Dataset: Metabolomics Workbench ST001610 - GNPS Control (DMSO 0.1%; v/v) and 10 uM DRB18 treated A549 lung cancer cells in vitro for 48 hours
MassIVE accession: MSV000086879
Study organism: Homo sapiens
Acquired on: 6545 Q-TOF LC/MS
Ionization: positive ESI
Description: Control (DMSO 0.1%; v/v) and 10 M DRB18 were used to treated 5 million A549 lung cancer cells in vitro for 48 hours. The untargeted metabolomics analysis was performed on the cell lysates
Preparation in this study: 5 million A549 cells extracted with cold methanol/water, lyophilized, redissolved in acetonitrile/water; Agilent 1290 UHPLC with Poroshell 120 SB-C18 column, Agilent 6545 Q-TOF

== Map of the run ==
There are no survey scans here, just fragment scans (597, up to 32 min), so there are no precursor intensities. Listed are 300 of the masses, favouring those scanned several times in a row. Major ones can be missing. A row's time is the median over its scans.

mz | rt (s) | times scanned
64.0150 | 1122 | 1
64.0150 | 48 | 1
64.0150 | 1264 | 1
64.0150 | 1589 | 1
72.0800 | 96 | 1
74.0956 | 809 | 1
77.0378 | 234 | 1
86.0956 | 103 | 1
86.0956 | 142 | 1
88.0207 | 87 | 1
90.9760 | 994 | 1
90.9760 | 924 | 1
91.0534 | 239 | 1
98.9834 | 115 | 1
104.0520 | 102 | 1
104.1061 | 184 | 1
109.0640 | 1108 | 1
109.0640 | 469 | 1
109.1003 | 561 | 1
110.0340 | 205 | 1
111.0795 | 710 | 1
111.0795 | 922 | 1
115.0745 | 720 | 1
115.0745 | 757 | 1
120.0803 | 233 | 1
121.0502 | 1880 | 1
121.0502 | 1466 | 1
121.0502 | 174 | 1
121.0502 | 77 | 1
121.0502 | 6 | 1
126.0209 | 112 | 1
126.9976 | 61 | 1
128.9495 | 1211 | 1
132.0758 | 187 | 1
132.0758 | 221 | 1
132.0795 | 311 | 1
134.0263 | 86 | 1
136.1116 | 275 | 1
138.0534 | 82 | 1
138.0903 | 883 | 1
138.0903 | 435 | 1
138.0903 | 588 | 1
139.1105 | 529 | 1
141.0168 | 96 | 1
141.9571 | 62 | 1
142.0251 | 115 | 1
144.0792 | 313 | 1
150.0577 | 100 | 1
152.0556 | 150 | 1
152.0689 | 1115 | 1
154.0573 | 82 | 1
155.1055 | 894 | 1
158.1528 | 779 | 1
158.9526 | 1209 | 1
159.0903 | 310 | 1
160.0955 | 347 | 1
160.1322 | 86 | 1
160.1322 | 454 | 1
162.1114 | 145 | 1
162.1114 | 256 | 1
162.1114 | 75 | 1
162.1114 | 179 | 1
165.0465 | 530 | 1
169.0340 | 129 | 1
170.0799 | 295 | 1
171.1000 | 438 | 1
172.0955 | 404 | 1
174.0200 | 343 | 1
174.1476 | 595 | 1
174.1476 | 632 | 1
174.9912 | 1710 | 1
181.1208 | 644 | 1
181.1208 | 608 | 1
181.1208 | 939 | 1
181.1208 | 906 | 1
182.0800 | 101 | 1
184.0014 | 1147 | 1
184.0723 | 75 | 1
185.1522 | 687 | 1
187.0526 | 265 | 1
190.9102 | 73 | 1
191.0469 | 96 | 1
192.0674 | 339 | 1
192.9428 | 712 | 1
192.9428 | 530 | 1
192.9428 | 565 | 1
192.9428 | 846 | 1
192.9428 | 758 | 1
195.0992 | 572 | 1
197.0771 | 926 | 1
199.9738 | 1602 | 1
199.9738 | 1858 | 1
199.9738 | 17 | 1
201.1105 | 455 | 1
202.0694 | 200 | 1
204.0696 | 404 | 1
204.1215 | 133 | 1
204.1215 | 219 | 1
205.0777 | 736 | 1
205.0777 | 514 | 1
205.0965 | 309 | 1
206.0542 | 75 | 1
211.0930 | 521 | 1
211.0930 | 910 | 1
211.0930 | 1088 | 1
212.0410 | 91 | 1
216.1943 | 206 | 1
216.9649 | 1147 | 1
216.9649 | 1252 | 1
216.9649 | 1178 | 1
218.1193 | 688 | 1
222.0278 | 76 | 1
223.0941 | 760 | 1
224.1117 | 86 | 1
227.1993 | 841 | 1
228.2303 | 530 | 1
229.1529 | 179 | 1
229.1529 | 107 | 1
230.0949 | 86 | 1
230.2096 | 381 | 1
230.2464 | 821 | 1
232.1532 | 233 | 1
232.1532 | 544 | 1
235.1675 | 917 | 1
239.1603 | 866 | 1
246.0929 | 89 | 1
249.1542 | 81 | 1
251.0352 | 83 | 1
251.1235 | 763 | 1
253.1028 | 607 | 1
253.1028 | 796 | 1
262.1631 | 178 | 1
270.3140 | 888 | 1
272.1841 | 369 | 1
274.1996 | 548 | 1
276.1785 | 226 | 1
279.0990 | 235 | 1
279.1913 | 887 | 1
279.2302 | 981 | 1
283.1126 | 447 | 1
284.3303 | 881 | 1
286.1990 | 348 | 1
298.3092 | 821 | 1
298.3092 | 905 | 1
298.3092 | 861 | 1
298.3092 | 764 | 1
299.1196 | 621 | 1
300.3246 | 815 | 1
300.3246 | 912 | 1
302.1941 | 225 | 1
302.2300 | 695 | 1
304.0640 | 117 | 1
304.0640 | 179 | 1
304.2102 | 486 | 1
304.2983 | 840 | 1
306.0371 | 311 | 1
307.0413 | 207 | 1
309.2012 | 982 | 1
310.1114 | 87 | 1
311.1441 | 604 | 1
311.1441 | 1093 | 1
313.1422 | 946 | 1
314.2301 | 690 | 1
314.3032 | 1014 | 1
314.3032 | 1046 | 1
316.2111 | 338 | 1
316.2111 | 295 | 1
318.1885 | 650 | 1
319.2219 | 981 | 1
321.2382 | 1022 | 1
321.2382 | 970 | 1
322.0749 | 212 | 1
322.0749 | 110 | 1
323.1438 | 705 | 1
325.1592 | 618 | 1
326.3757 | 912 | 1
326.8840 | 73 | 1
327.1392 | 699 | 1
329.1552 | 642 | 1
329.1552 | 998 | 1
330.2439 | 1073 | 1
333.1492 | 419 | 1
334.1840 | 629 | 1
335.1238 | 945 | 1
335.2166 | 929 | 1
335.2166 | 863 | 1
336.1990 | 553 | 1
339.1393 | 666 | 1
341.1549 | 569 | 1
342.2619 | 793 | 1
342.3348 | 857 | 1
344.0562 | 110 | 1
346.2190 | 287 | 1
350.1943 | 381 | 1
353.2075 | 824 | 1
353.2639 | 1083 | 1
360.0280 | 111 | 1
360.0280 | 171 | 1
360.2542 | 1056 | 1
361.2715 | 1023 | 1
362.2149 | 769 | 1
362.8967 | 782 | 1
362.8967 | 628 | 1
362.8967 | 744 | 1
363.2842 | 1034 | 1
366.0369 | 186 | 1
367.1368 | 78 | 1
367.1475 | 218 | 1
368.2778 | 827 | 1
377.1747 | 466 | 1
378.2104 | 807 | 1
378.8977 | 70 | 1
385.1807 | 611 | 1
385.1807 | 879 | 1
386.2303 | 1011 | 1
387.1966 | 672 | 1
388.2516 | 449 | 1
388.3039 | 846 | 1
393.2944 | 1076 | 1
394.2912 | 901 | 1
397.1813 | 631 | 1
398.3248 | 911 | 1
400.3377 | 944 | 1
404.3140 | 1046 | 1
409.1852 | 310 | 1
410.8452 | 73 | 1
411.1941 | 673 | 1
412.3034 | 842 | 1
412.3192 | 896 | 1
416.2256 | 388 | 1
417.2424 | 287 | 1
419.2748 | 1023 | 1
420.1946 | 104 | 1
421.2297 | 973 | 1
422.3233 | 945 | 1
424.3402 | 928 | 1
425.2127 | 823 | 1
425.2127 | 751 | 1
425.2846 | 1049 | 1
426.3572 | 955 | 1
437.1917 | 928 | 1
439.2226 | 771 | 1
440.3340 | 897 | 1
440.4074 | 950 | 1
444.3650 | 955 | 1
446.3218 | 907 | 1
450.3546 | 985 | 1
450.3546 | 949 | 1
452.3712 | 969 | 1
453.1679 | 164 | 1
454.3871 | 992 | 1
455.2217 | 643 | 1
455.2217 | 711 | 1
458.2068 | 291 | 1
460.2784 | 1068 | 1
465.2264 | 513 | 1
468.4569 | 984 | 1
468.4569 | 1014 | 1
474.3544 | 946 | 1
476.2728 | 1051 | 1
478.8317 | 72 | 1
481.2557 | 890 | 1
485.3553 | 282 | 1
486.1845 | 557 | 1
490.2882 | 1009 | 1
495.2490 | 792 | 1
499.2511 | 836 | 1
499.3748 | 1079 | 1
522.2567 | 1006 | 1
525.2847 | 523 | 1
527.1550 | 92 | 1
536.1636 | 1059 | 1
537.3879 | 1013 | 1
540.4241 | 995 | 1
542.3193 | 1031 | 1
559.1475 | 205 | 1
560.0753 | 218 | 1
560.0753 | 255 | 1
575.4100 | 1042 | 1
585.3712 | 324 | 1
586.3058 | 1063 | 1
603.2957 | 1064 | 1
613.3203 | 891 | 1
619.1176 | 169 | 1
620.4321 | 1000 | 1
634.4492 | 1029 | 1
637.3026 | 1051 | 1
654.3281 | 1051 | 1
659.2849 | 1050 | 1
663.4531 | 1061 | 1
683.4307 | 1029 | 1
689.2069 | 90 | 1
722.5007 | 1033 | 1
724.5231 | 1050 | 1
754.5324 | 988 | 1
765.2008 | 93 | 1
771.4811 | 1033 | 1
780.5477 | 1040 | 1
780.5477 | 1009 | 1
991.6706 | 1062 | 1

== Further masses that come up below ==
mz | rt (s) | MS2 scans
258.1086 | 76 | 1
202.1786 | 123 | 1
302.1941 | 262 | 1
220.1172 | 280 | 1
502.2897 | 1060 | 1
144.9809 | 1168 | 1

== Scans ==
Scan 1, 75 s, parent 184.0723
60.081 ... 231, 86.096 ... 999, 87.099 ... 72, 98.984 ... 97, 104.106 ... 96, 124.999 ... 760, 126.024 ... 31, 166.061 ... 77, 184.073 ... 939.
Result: [M]+, C5H15NO4P, C[N+](C)(C)CCOP(=O)(O)O, Phosphocholine [level 2].
Peaks:
  184.073 C5H15NO4P+ (precursor)
  166.061 C5H13NO3P+ (loss of H2O)
  124.999 C2H6O4P+ (loss of C3H9N)
  104.106 C5H14NO+ choline
  98.984 H4O4P+ (loss of C5H11N)
  86.096 C5H12N+ (loss of H3PO4)
  60.081 C3H10N+ protonated trimethylamine

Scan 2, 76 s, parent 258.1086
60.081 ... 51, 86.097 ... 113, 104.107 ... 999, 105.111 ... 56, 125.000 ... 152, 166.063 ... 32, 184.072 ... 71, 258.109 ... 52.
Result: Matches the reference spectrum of Glycero-3-phosphocholine. Formula C8H21NO6P, ion [M]+, structure C[N+](C)(C)CCOP(=O)(O)OCC(O)CO. Regioisomers cannot be ruled out by MS2.
Peaks:
  258.109 C8H21NO6P+ (precursor)
  184.072 C5H15NO4P+ (loss of C3H6O2)
  125.000 C2H6O4P+
  104.107 C5H14NO+
  86.097 C5H12N+
  60.081 C3H10N+

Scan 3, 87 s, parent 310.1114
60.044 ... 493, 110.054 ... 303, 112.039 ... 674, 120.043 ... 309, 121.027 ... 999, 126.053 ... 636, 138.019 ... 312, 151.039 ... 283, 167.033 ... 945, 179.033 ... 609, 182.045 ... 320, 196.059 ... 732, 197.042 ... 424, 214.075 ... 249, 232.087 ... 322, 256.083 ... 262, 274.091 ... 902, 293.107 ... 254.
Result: Tentatively N-acetylneuraminate, CC(=O)NC1C(O)CC(O)(C(=O)O)OC1C(O)C(O)CO (C11H19NO9, [M+H]+). (p = 0.63).
Candidates for C11H19NO9 [M+H]+, with the chance of each:
  N-acetylneuraminate, CC(=O)NC1C(O)CC(O)(C(=O)O)OC1C(O)C(O)CO, p=0.63
  Aceneuramic acid, CC(=O)NC(C(O)CC(=O)C(=O)O)C(O)C(O)C(O)CO, p=0.10
  CC(=O)NC1C(O)CC2(OC1C(O)C(O)CO)OC2(O)O, p=0.04
  CC(=O)NC1C(O)CC(O)(C(=O)O)OC(C(O)CO)C1O, p=0.04
  CC(=O)NC(C(O)C(O)CO)C1OC(O)(C(=O)O)CC1O, p=0.03
  not listed, p=0.16
Peaks:
  274.091 C11H16NO7+ (loss of 2 H2O)
  197.042 C9H9O5+
  196.059 C9H10NO4+
  182.045 C8H8NO4+
  179.033 C9H7O4+
  167.033 C8H7O4+
  151.039 C8H7O3+
  138.019 C6H4NO3+
  121.027 C7H5O2+
  120.043 C7H6NO+
  112.039 C5H6NO2+
  60.044 C2H6NO+

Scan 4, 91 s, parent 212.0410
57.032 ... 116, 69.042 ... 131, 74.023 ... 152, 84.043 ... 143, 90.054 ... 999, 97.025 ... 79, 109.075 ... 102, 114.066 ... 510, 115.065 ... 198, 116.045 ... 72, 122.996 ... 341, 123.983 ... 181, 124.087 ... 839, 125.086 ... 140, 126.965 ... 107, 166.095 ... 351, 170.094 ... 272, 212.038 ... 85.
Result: Tentatively Phosphocreatine, CN(CC(=O)O)C(=N)NP(=O)(O)O (C4H10N3O5P, [M+H]+).

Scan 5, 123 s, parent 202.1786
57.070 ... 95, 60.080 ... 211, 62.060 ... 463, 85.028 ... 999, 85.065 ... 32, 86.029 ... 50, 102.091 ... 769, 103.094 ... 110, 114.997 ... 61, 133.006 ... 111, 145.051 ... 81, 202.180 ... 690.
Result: Tentatively 4-Hydroxy-1-(2-hydroxyethyl)-2,2,6,6-tetramethylpiperidine, CC1(C)CC(O)CC(C)(C)N1CCO or a related isomer (C11H23NO2, [M+H]+). (p = 0.61).
Candidates for C11H23NO2 [M+H]+, with the chance of each:
  4-Hydroxy-1-(2-hydroxyethyl)-2,2,6,6-tetramethylpiperidine, CC1(C)CC(O)CC(C)(C)N1CCO, p=0.42
  1-(2-hydroxyethyl)-2,2,5,5-tetramethylpiperidin-4-ol, CC1(C)CN(CCO)C(C)(C)CC1O, p=0.09
  1-hydroxy-2,2,6-trimethyl-6-propylpiperidin-4-ol, CCCC1(C)CC(O)CC(C)(C)N1O, p=0.04
  1-(2-hydroxyethyl)-2,2,5,6-tetramethylpiperidin-4-ol, CC1C(O)CC(C)(C)N(CCO)C1C, p=0.03
  1-(2-hydroxyethyl)-2,2,6,6-tetramethylpiperidin-3-ol, CC1(C)CCC(O)C(C)(C)N1CCO, p=0.03
  not listed, p=0.39
Peaks:
  202.180 C11H24NO2+ (precursor)
  102.091 C5H12NO+
  85.028 C4H5O2+
  62.060 C2H8NO+
  60.080 C3H10N+
  57.070 C4H9+

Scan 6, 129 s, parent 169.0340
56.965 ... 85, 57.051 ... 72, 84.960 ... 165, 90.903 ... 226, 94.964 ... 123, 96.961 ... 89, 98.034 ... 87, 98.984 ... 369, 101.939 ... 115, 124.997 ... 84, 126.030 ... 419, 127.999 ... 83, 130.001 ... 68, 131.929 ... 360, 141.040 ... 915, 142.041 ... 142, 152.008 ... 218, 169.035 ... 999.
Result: Tentatively Uric acid, O=c1[nH]c(=O)c2[nH]c(O)nc2[nH]1 (C5H4N4O3, [M+H]+). (p = 0.58).
Candidates for C5H4N4O3 [M+H]+, with the chance of each:
  Uric acid, O=c1[nH]c(=O)c2[nH]c(O)nc2[nH]1, p=0.58
  2,4-dihydro-1H-pyrazolo[4,3-d]pyrimidine-3,5,7-trione, O=c1[nH]c(=O)c2[nH][nH]c(=O)c2[nH]1, p=0.03
  not listed, p=0.39
Peaks:
  169.035 C5H5N4O3+ (precursor)
  141.040 C4H5N4O2+ (loss of CO)
  126.030 C4H4N3O2+ (loss of HNCO)
  124.997 C4HN2O3+ (loss of CH4N2)
  98.034 C3H4N3O+ (loss of C2HNO2)

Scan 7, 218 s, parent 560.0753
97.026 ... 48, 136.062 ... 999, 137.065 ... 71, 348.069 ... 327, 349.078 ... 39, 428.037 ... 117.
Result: Adenosine 5'-diphosphoribose, Nc1ncnc2c1ncn2C1OC(COP(=O)(O)OP(=O)(O)OCC(O)C(O)C(O)C=O)C(O)C1O or a close isomer (C15H23N5O14P2, [M+H]+). (p = 0.99). Likely class: Purine nucleotides.
Candidates for C15H23N5O14P2 [M+H]+, with the chance of each:
  Adenosine 5'-diphosphoribose, Nc1ncnc2c1ncn2C1OC(COP(=O)(O)OP(=O)(O)OCC2OC(O)C(O)C2O)C(O)C1O, p=0.13
  not listed, p=0.87
Peaks:
  428.037 C10H16N5O10P2+
  136.062 C5H6N5+

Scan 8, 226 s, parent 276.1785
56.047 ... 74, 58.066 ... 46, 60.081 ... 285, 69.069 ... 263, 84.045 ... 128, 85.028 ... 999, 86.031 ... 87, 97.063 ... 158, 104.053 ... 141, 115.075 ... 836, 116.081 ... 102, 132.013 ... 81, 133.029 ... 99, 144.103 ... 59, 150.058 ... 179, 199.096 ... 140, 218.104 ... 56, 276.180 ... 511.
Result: Lipid: CAR 6:0;O (C13H25NO5, [M+H]+). Only the carbons, unsaturation and extra oxygens of the chain are known.
Peaks:
  276.180 C13H26NO5+ (precursor)
  199.096 C10H15O4+
  115.075 C6H11O2+
  85.028 C4H5O2+
  84.045 C4H6NO+
  69.069 C5H9+
  60.081 C3H10N+
  58.066 C3H8N+

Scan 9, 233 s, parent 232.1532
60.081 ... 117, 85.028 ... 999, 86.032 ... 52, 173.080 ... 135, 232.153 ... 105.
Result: [M+H]+ of CAR 4:0, C11H21NO4; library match, given at the level the spectrum supports.
Peaks:
  232.153 C11H22NO4+ (precursor)
  173.080 C8H13O4+ (loss of C3H9N)
  85.028 C4H5O2+
  60.081 C3H10N+

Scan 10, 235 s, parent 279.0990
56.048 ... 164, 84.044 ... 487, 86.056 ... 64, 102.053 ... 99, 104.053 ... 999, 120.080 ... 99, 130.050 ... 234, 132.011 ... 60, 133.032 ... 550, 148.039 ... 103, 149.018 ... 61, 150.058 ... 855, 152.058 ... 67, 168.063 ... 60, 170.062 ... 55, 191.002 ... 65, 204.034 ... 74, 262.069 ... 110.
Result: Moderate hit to gamma-Glutamylmethionine, C(CC(N=C(O)CCC(N)C(=O)O)C(=O)O)SC; C10H18N2O5S as [M+H]+. The formula is firmer than the structure.
Peaks:
  170.062 C8H12NOS+
  150.058 C5H12NO2S+
  133.032 C5H9O2S+
  130.050 C5H8NO3+
  104.053 C4H10NS+
  84.044 C4H6NO+

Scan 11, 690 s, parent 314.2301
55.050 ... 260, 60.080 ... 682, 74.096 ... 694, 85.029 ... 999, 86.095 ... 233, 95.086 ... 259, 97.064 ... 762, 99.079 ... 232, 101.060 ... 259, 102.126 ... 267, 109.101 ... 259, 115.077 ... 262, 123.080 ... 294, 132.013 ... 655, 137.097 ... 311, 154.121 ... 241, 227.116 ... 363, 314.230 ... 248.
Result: [M+H]+ of CAR 10:1, C17H31NO4 (rule-based lipid annotation). The chain is known only by its carbons and double bonds.
Peaks:
  314.230 C17H32NO4+ (precursor)
  154.121 C9H16NO+
  123.080 C8H11O+
  109.101 C8H13+
  101.060 C5H9O2+
  97.064 C6H9O+
  95.086 C7H11+
  85.029 C4H5O2+
  74.096 C4H12N+
  60.080 C3H10N+

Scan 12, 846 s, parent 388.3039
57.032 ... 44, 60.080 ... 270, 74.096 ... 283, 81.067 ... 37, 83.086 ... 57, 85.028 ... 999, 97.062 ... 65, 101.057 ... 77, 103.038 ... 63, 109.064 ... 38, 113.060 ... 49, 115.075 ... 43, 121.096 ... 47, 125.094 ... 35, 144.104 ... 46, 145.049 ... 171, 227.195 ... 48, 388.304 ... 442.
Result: Fragments are those of a acylcarnitine. Mass fits CAR 14:0;O, C21H41NO5, as [M+H]+. Only the carbons, unsaturation and extra oxygens of the chain are known.
Peaks:
  388.304 C21H42NO5+ (precursor)
  145.049 C6H9O4+
  115.075 C6H11O2+
  113.060 C6H9O2+
  103.038 C4H7O3+
  85.028 C4H5O2+
  83.086 C6H11+
  74.096 C4H12N+
  60.080 C3H10N+
  57.032 C3H5O+

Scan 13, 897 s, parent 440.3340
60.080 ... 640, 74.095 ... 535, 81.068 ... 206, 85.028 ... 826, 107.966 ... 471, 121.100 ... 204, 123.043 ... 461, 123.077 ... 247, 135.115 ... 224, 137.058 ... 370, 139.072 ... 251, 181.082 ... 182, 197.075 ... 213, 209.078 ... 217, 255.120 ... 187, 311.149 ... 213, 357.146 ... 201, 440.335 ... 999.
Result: Lipid: CAR 18:2;O (C25H45NO5, [M+H]+).
Peaks:
  440.335 C25H46NO5+ (precursor)
  123.043 C7H7O2+
  121.100 C9H13+
  85.028 C4H5O2+
  60.080 C3H10N+

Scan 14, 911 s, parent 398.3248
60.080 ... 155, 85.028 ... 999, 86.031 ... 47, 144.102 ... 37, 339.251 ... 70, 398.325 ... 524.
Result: Lipid: CAR 16:1 (C23H43NO4, [M+H]+). The chain is known only by its carbons and double bonds.
Peaks:
  398.325 C23H44NO4+ (precursor)
  339.251 C20H35O4+ (loss of C3H9N)
  85.028 C4H5O2+
  60.080 C3H10N+

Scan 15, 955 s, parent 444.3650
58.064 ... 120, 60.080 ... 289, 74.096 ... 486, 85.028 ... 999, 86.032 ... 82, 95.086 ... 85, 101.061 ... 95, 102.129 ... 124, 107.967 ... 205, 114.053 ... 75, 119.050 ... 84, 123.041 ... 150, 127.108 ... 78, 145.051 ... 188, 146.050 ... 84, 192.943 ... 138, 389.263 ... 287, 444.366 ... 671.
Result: Lipid: CAR 18:0;O (C25H49NO5, [M+H]+). The places of the oxygens and of any double bond are not determined.
Peaks:
  444.366 C25H50NO5+ (precursor)
  95.086 C7H11+
  85.028 C4H5O2+
  74.096 C4H12N+
  60.080 C3H10N+
  58.064 C3H8N+

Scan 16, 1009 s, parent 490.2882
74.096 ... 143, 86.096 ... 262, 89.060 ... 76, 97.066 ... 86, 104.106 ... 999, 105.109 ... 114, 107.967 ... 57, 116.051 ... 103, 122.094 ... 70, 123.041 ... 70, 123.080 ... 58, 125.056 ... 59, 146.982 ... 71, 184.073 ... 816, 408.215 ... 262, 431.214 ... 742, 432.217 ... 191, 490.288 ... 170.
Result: C22H46NO7P, [M+Na]+: LPC 14:0 or an isomer (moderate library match).
Peaks:
  490.288 C22H46NNaO7P+ (precursor)
  431.214 C19H37NaO7P+ (loss of C3H9N)
  104.106 C5H14NO+
  86.096 C5H12N+

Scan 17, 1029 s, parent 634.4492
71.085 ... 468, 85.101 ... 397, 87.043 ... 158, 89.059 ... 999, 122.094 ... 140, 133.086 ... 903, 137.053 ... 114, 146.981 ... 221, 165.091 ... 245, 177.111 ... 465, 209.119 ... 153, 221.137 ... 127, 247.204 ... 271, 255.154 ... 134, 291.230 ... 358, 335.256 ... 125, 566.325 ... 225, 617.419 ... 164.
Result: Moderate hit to Nonoxynol-9, CCCCCCCCCc1ccc(OCCOCCOCCOCCOCCOCCOCCOCCOCCO)cc1; C33H60O10 as [M+NH4]+. The formula is firmer than the structure.
Peaks:
  335.256 C21H35O3+
  291.230 C19H31O2+
  247.204 C17H27O+
  221.137 C10H21O5+
  209.119 C15H15N+•
  177.111 C8H17O4+
  165.091 C10H13O2+
  133.086 C6H13O3+
  89.059 C4H9O2+
  87.043 C4H7O2+
  85.101 C6H13+
  71.085 C5H11+

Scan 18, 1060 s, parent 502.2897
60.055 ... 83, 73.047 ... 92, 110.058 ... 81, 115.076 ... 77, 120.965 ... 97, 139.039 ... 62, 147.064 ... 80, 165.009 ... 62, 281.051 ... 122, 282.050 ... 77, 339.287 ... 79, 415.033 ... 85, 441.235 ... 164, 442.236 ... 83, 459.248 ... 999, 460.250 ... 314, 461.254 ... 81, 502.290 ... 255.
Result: Likely the lipid LPE 18:1 (C23H46NO7P, [M+Na]+). (p = 0.75).
Peaks:
  502.290 C23H46NNaO7P+ (precursor)
  459.248 C21H41NaO7P+ (loss of C2H5N)
  441.235 C21H39NaO6P+ (loss of C2H7NO)
  139.039 C7H7O3+
  115.076 C6H11O2+
  110.058 C4H9NNaO+

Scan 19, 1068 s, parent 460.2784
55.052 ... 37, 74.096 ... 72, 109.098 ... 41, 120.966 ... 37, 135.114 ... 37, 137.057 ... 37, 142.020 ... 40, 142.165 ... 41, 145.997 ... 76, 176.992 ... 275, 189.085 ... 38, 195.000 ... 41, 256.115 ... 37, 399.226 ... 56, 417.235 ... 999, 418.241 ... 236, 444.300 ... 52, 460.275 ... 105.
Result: A weak lead: LPE O-16:1, C21H44NO6P, [M+Na]+. (p = 0.51).
Peaks:
  460.275 C21H44NNaO6P+ (precursor)
  417.235 C19H39NaO6P+ (loss of C2H5N)
  399.226 C19H37NaO5P+ (loss of C2H7NO)
  176.992 C3H7NaO5P+
  145.997 C2H6NNaO3P+
  74.096 C4H12N+

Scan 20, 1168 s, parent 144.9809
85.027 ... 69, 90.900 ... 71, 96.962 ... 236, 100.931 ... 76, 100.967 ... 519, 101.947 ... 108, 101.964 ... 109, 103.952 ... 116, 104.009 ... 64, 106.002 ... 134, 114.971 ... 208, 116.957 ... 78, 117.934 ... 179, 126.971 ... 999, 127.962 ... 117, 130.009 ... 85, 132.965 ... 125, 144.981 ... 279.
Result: Tentatively Ethephon, O=P(O)(O)CCCl (C2H6ClO3P, [M+H]+).

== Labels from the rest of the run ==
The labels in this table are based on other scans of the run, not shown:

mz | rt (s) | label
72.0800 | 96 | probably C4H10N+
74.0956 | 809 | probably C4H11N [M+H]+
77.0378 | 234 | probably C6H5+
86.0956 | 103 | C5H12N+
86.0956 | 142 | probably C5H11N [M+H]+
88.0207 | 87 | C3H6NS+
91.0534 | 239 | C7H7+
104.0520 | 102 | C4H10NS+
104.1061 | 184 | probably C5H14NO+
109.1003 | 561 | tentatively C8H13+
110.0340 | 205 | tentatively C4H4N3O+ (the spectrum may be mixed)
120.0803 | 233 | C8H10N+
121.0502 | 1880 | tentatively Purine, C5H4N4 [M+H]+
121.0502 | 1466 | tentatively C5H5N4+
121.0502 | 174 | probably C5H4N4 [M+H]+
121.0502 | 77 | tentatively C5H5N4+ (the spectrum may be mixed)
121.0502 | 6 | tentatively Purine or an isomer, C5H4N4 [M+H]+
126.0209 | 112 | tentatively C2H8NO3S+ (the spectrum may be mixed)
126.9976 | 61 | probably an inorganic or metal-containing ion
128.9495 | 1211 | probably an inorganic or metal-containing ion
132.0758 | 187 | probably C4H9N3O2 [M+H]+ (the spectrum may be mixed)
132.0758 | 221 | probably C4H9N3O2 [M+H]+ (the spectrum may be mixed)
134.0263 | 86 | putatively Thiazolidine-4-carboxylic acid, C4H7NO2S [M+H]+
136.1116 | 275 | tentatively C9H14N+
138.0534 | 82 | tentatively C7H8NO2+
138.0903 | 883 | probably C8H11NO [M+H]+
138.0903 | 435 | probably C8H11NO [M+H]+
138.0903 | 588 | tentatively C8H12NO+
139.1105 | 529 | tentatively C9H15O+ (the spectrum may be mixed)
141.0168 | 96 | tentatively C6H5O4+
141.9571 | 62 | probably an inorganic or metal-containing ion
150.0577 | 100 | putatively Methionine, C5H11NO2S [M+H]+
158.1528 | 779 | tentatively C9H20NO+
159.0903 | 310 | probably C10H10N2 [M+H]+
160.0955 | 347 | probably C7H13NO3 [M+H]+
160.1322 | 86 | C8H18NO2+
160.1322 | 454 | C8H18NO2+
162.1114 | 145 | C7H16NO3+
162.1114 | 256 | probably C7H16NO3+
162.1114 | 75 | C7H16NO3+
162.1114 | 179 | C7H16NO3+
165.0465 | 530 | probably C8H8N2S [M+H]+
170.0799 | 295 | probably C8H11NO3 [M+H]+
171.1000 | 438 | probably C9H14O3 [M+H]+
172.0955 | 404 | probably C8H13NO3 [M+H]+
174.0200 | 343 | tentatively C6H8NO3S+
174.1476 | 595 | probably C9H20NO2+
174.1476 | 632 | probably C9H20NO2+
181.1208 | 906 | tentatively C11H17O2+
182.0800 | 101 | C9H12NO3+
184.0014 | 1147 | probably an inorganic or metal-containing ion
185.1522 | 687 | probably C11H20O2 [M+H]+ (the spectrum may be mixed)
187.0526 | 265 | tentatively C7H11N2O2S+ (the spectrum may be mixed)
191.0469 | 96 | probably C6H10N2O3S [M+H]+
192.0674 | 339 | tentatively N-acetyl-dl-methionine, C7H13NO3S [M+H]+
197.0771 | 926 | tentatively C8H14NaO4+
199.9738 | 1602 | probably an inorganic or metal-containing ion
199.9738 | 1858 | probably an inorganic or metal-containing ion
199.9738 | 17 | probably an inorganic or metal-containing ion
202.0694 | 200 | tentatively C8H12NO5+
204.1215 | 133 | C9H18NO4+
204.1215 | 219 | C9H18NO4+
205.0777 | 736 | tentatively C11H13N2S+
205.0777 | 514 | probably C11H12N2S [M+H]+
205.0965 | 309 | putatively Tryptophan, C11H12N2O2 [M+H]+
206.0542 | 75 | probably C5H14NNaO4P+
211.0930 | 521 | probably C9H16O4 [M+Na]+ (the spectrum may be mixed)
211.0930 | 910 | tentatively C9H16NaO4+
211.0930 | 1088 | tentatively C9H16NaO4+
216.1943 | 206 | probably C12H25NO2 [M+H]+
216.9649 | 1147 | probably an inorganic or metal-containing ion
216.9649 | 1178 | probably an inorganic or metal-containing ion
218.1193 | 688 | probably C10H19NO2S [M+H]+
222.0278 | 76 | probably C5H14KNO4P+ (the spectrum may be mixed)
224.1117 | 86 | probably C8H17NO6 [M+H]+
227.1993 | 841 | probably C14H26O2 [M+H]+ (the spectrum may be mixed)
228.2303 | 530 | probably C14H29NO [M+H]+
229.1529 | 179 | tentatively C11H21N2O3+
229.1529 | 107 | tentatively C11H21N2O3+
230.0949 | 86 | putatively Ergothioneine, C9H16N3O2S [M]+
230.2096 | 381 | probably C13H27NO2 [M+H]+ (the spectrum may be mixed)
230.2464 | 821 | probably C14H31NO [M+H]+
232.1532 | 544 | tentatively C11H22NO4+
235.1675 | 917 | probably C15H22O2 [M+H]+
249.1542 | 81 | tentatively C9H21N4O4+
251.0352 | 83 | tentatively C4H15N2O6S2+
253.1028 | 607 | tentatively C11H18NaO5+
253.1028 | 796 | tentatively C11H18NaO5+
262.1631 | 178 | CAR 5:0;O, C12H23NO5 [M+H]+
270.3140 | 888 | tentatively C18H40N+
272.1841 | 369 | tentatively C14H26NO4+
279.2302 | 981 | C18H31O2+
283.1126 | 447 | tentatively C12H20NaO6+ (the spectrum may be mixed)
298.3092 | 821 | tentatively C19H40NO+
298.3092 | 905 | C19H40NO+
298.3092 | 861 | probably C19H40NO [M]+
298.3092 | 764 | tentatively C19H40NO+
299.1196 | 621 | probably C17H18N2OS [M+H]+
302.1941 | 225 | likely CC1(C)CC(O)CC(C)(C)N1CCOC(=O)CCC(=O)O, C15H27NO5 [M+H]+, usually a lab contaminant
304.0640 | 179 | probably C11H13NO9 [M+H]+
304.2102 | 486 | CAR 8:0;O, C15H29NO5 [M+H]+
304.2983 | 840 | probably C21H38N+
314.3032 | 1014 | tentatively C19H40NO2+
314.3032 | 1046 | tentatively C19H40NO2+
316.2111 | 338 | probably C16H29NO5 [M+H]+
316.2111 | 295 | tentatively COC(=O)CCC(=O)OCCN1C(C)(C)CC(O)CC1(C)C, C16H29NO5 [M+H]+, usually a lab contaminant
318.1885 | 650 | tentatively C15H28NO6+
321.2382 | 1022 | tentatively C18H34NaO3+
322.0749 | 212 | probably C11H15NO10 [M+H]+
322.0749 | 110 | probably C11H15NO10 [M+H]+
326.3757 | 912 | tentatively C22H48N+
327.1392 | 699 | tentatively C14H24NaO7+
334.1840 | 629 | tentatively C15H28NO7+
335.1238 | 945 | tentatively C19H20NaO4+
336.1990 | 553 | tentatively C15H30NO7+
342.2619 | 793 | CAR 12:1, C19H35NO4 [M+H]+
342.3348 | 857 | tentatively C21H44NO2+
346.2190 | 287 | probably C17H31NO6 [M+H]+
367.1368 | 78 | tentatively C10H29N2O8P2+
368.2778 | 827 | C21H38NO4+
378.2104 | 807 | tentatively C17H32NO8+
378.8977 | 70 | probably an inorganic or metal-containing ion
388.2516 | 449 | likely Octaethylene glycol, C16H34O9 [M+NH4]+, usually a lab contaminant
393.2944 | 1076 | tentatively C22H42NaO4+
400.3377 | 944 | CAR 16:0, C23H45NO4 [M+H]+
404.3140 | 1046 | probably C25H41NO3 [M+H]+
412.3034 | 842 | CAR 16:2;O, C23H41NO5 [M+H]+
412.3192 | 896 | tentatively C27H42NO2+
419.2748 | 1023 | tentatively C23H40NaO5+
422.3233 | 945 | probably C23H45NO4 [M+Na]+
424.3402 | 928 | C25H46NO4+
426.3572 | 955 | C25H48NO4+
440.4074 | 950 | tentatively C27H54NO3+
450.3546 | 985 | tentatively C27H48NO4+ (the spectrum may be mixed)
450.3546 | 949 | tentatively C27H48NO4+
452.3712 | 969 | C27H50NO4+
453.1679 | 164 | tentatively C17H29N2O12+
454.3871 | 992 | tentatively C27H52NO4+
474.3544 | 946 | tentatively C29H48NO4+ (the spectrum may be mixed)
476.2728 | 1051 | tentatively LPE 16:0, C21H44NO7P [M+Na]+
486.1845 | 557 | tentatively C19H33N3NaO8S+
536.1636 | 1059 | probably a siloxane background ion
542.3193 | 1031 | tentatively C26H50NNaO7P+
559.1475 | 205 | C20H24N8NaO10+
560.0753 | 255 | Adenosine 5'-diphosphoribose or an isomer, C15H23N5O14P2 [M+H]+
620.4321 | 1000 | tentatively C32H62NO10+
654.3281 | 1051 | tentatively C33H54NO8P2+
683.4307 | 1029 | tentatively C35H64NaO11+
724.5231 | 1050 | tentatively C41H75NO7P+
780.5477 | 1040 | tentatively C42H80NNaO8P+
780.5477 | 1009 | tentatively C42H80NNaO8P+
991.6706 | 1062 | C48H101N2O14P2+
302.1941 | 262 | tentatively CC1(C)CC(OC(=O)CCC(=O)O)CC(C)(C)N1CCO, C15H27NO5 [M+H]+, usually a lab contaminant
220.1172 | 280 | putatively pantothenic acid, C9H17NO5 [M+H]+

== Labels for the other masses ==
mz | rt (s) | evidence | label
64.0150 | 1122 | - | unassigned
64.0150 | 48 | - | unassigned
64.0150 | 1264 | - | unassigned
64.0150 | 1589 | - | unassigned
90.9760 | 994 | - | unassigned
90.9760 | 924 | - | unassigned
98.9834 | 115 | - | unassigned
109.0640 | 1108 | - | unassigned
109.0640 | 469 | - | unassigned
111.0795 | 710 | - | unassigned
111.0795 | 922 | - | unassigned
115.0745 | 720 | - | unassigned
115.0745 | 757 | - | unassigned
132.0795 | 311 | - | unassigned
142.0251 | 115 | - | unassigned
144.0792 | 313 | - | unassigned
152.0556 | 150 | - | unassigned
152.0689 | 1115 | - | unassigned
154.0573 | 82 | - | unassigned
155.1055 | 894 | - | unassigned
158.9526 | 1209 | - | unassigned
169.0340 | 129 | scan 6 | tentatively Uric acid, C5H4N4O3 [M+H]+
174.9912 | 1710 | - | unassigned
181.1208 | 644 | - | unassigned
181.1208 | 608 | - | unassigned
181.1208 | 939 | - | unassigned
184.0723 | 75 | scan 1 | putatively Phosphocholine, C5H15NO4P [M]+
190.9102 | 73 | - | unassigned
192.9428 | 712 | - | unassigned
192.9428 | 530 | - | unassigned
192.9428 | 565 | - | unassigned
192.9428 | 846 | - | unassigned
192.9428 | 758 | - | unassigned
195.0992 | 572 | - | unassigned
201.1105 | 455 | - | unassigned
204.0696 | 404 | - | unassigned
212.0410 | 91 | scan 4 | tentatively Phosphocreatine, C4H10N3O5P [M+H]+
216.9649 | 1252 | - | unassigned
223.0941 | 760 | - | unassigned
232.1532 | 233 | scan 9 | putatively CAR 4:0, C11H21NO4 [M+H]+
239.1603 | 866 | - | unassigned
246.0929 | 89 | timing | probably [M+Na]+ of the molecule that gives 224.1117 (C8H17NO6)
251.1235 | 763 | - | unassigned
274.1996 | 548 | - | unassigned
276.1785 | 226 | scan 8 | CAR 6:0;O, C13H25NO5 [M+H]+
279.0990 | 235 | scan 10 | tentatively gamma-Glutamylmethionine or an isomer, C10H18N2O5S [M+H]+
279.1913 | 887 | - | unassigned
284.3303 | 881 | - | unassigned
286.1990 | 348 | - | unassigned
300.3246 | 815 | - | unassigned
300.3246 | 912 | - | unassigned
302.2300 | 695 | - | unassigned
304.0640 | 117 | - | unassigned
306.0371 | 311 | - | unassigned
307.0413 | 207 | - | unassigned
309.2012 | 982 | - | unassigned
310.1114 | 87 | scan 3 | tentatively N-acetylneuraminate, C11H19NO9 [M+H]+
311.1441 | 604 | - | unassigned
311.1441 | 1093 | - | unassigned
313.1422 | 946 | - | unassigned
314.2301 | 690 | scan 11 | CAR 10:1, C17H31NO4 [M+H]+
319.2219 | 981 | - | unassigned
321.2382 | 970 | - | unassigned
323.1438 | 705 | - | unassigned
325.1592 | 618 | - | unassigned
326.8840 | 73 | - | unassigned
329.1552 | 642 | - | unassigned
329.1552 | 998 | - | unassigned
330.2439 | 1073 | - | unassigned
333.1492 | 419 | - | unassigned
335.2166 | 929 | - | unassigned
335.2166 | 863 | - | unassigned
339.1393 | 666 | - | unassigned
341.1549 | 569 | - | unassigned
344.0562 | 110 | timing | probably [M+Na]+ of the molecule that gives 322.0749 (C11H15NO10)
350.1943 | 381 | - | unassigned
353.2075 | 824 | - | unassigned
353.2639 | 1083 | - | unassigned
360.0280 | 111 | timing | probably [M+K]+ of the molecule that gives 322.0749 (C11H15NO10)
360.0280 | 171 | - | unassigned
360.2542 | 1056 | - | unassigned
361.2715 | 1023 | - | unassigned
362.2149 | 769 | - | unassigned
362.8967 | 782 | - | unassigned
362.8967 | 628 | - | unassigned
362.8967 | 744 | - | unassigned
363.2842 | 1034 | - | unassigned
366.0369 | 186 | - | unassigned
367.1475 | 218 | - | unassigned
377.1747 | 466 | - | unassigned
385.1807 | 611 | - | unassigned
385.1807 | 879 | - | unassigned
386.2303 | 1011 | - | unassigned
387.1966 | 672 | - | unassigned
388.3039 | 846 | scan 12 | CAR 14:0;O, C21H41NO5 [M+H]+
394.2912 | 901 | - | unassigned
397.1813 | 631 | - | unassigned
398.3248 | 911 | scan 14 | CAR 16:1, C23H43NO4 [M+H]+
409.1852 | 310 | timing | probably [2M+H]+ of the molecule that gives 205.0965 (putatively Tryptophan)
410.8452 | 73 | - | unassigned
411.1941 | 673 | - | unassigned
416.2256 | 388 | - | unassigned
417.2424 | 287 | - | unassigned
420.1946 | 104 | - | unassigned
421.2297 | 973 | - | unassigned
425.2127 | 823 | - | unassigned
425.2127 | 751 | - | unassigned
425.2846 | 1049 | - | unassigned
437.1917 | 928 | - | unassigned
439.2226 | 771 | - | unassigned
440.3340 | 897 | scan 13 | CAR 18:2;O, C25H45NO5 [M+H]+
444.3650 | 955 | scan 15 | CAR 18:0;O, C25H49NO5 [M+H]+
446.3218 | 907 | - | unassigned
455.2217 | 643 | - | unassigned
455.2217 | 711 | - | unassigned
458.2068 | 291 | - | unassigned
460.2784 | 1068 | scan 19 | tentatively LPE O-16:1, C21H44NO6P [M+Na]+
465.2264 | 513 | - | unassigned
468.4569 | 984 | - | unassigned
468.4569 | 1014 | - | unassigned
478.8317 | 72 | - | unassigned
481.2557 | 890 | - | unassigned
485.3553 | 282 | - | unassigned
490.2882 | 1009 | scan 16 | tentatively LPC 14:0 or an isomer, C22H46NO7P [M+Na]+
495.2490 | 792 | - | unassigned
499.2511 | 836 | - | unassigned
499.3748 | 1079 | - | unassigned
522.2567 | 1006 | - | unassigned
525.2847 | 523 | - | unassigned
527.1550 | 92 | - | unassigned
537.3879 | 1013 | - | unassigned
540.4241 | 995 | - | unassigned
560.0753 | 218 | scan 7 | Adenosine 5'-diphosphoribose or an isomer, C15H23N5O14P2 [M+H]+
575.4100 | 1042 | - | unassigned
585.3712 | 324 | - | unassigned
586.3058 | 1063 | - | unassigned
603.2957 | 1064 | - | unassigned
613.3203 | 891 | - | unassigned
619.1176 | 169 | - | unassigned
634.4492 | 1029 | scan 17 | tentatively Nonoxynol-9 or an isomer, C33H60O10 [M+NH4]+, usually a lab contaminant
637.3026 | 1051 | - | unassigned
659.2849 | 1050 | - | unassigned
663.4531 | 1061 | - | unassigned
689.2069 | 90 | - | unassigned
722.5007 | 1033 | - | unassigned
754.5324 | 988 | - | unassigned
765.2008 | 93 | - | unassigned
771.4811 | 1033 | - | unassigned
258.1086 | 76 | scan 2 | putatively Glycero-3-phosphocholine, C8H21NO6P [M]+
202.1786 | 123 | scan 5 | tentatively 4-Hydroxy-1-(2-hydroxyethyl)-2,2,6,6-tetramethylpiperidine or an isomer, C11H23NO2 [M+H]+, usually a lab contaminant
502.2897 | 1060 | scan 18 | likely LPE 18:1, C23H46NO7P [M+Na]+
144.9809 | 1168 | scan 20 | tentatively Ethephon, C2H6ClO3P [M+H]+

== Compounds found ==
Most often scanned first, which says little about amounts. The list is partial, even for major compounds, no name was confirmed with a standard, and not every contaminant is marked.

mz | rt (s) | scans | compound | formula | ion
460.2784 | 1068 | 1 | tentatively LPE O-16:1 | C21H44NO6P | [M+Na]+
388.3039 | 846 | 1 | CAR 14:0;O | C21H41NO5 | [M+H]+
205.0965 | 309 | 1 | putatively Tryptophan | C11H12N2O2 | [M+H]+
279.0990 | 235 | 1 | tentatively gamma-Glutamylmethionine or an isomer | C10H18N2O5S | [M+H]+
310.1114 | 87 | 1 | tentatively N-acetylneuraminate | C11H19NO9 | [M+H]+
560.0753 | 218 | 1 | Adenosine 5'-diphosphoribose or an isomer | C15H23N5O14P2 | [M+H]+
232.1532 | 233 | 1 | putatively CAR 4:0 | C11H21NO4 | [M+H]+
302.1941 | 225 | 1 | likely CC1(C)CC(O)CC(C)(C)N1CCOC(=O)CCC(=O)O, usually a lab contaminant | C15H27NO5 | [M+H]+
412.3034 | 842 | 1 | CAR 16:2;O | C23H41NO5 | [M+H]+
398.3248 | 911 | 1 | CAR 16:1 | C23H43NO4 | [M+H]+
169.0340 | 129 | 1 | tentatively Uric acid | C5H4N4O3 | [M+H]+
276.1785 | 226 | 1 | CAR 6:0;O | C13H25NO5 | [M+H]+
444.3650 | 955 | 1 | CAR 18:0;O | C25H49NO5 | [M+H]+
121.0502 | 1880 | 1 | tentatively Purine | C5H4N4 | [M+H]+
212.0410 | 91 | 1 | tentatively Phosphocreatine | C4H10N3O5P | [M+H]+
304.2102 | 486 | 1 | CAR 8:0;O | C15H29NO5 | [M+H]+
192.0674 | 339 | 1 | tentatively N-acetyl-dl-methionine | C7H13NO3S | [M+H]+
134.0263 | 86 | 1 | putatively Thiazolidine-4-carboxylic acid | C4H7NO2S | [M+H]+
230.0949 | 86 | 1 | putatively Ergothioneine | C9H16N3O2S | [M]+
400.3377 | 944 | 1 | CAR 16:0 | C23H45NO4 | [M+H]+
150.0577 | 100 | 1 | putatively Methionine | C5H11NO2S | [M+H]+
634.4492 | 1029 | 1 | tentatively Nonoxynol-9 or an isomer, usually a lab contaminant | C33H60O10 | [M+NH4]+
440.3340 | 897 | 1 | CAR 18:2;O | C25H45NO5 | [M+H]+
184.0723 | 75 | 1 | putatively Phosphocholine | C5H15NO4P | [M]+
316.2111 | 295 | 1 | tentatively COC(=O)CCC(=O)OCCN1C(C)(C)CC(O)CC1(C)C, usually a lab contaminant | C16H29NO5 | [M+H]+
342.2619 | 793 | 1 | CAR 12:1 | C19H35NO4 | [M+H]+
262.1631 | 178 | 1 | CAR 5:0;O | C12H23NO5 | [M+H]+
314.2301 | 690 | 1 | CAR 10:1 | C17H31NO4 | [M+H]+
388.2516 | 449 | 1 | likely Octaethylene glycol, usually a lab contaminant | C16H34O9 | [M+NH4]+
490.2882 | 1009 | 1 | tentatively LPC 14:0 or an isomer | C22H46NO7P | [M+Na]+
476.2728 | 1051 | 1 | tentatively LPE 16:0 | C21H44NO7P | [M+Na]+
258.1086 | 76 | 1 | putatively Glycero-3-phosphocholine | C8H21NO6P | [M]+
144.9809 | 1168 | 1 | tentatively Ethephon | C2H6ClO3P | [M+H]+
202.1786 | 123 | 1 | tentatively 4-Hydroxy-1-(2-hydroxyethyl)-2,2,6,6-tetramethylpiperidine or an isomer, usually a lab contaminant | C11H23NO2 | [M+H]+
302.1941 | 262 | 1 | tentatively CC1(C)CC(OC(=O)CCC(=O)O)CC(C)(C)N1CCO, usually a lab contaminant | C15H27NO5 | [M+H]+
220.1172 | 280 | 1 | putatively pantothenic acid | C9H17NO5 | [M+H]+
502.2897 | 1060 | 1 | likely LPE 18:1 | C23H46NO7P | [M+Na]+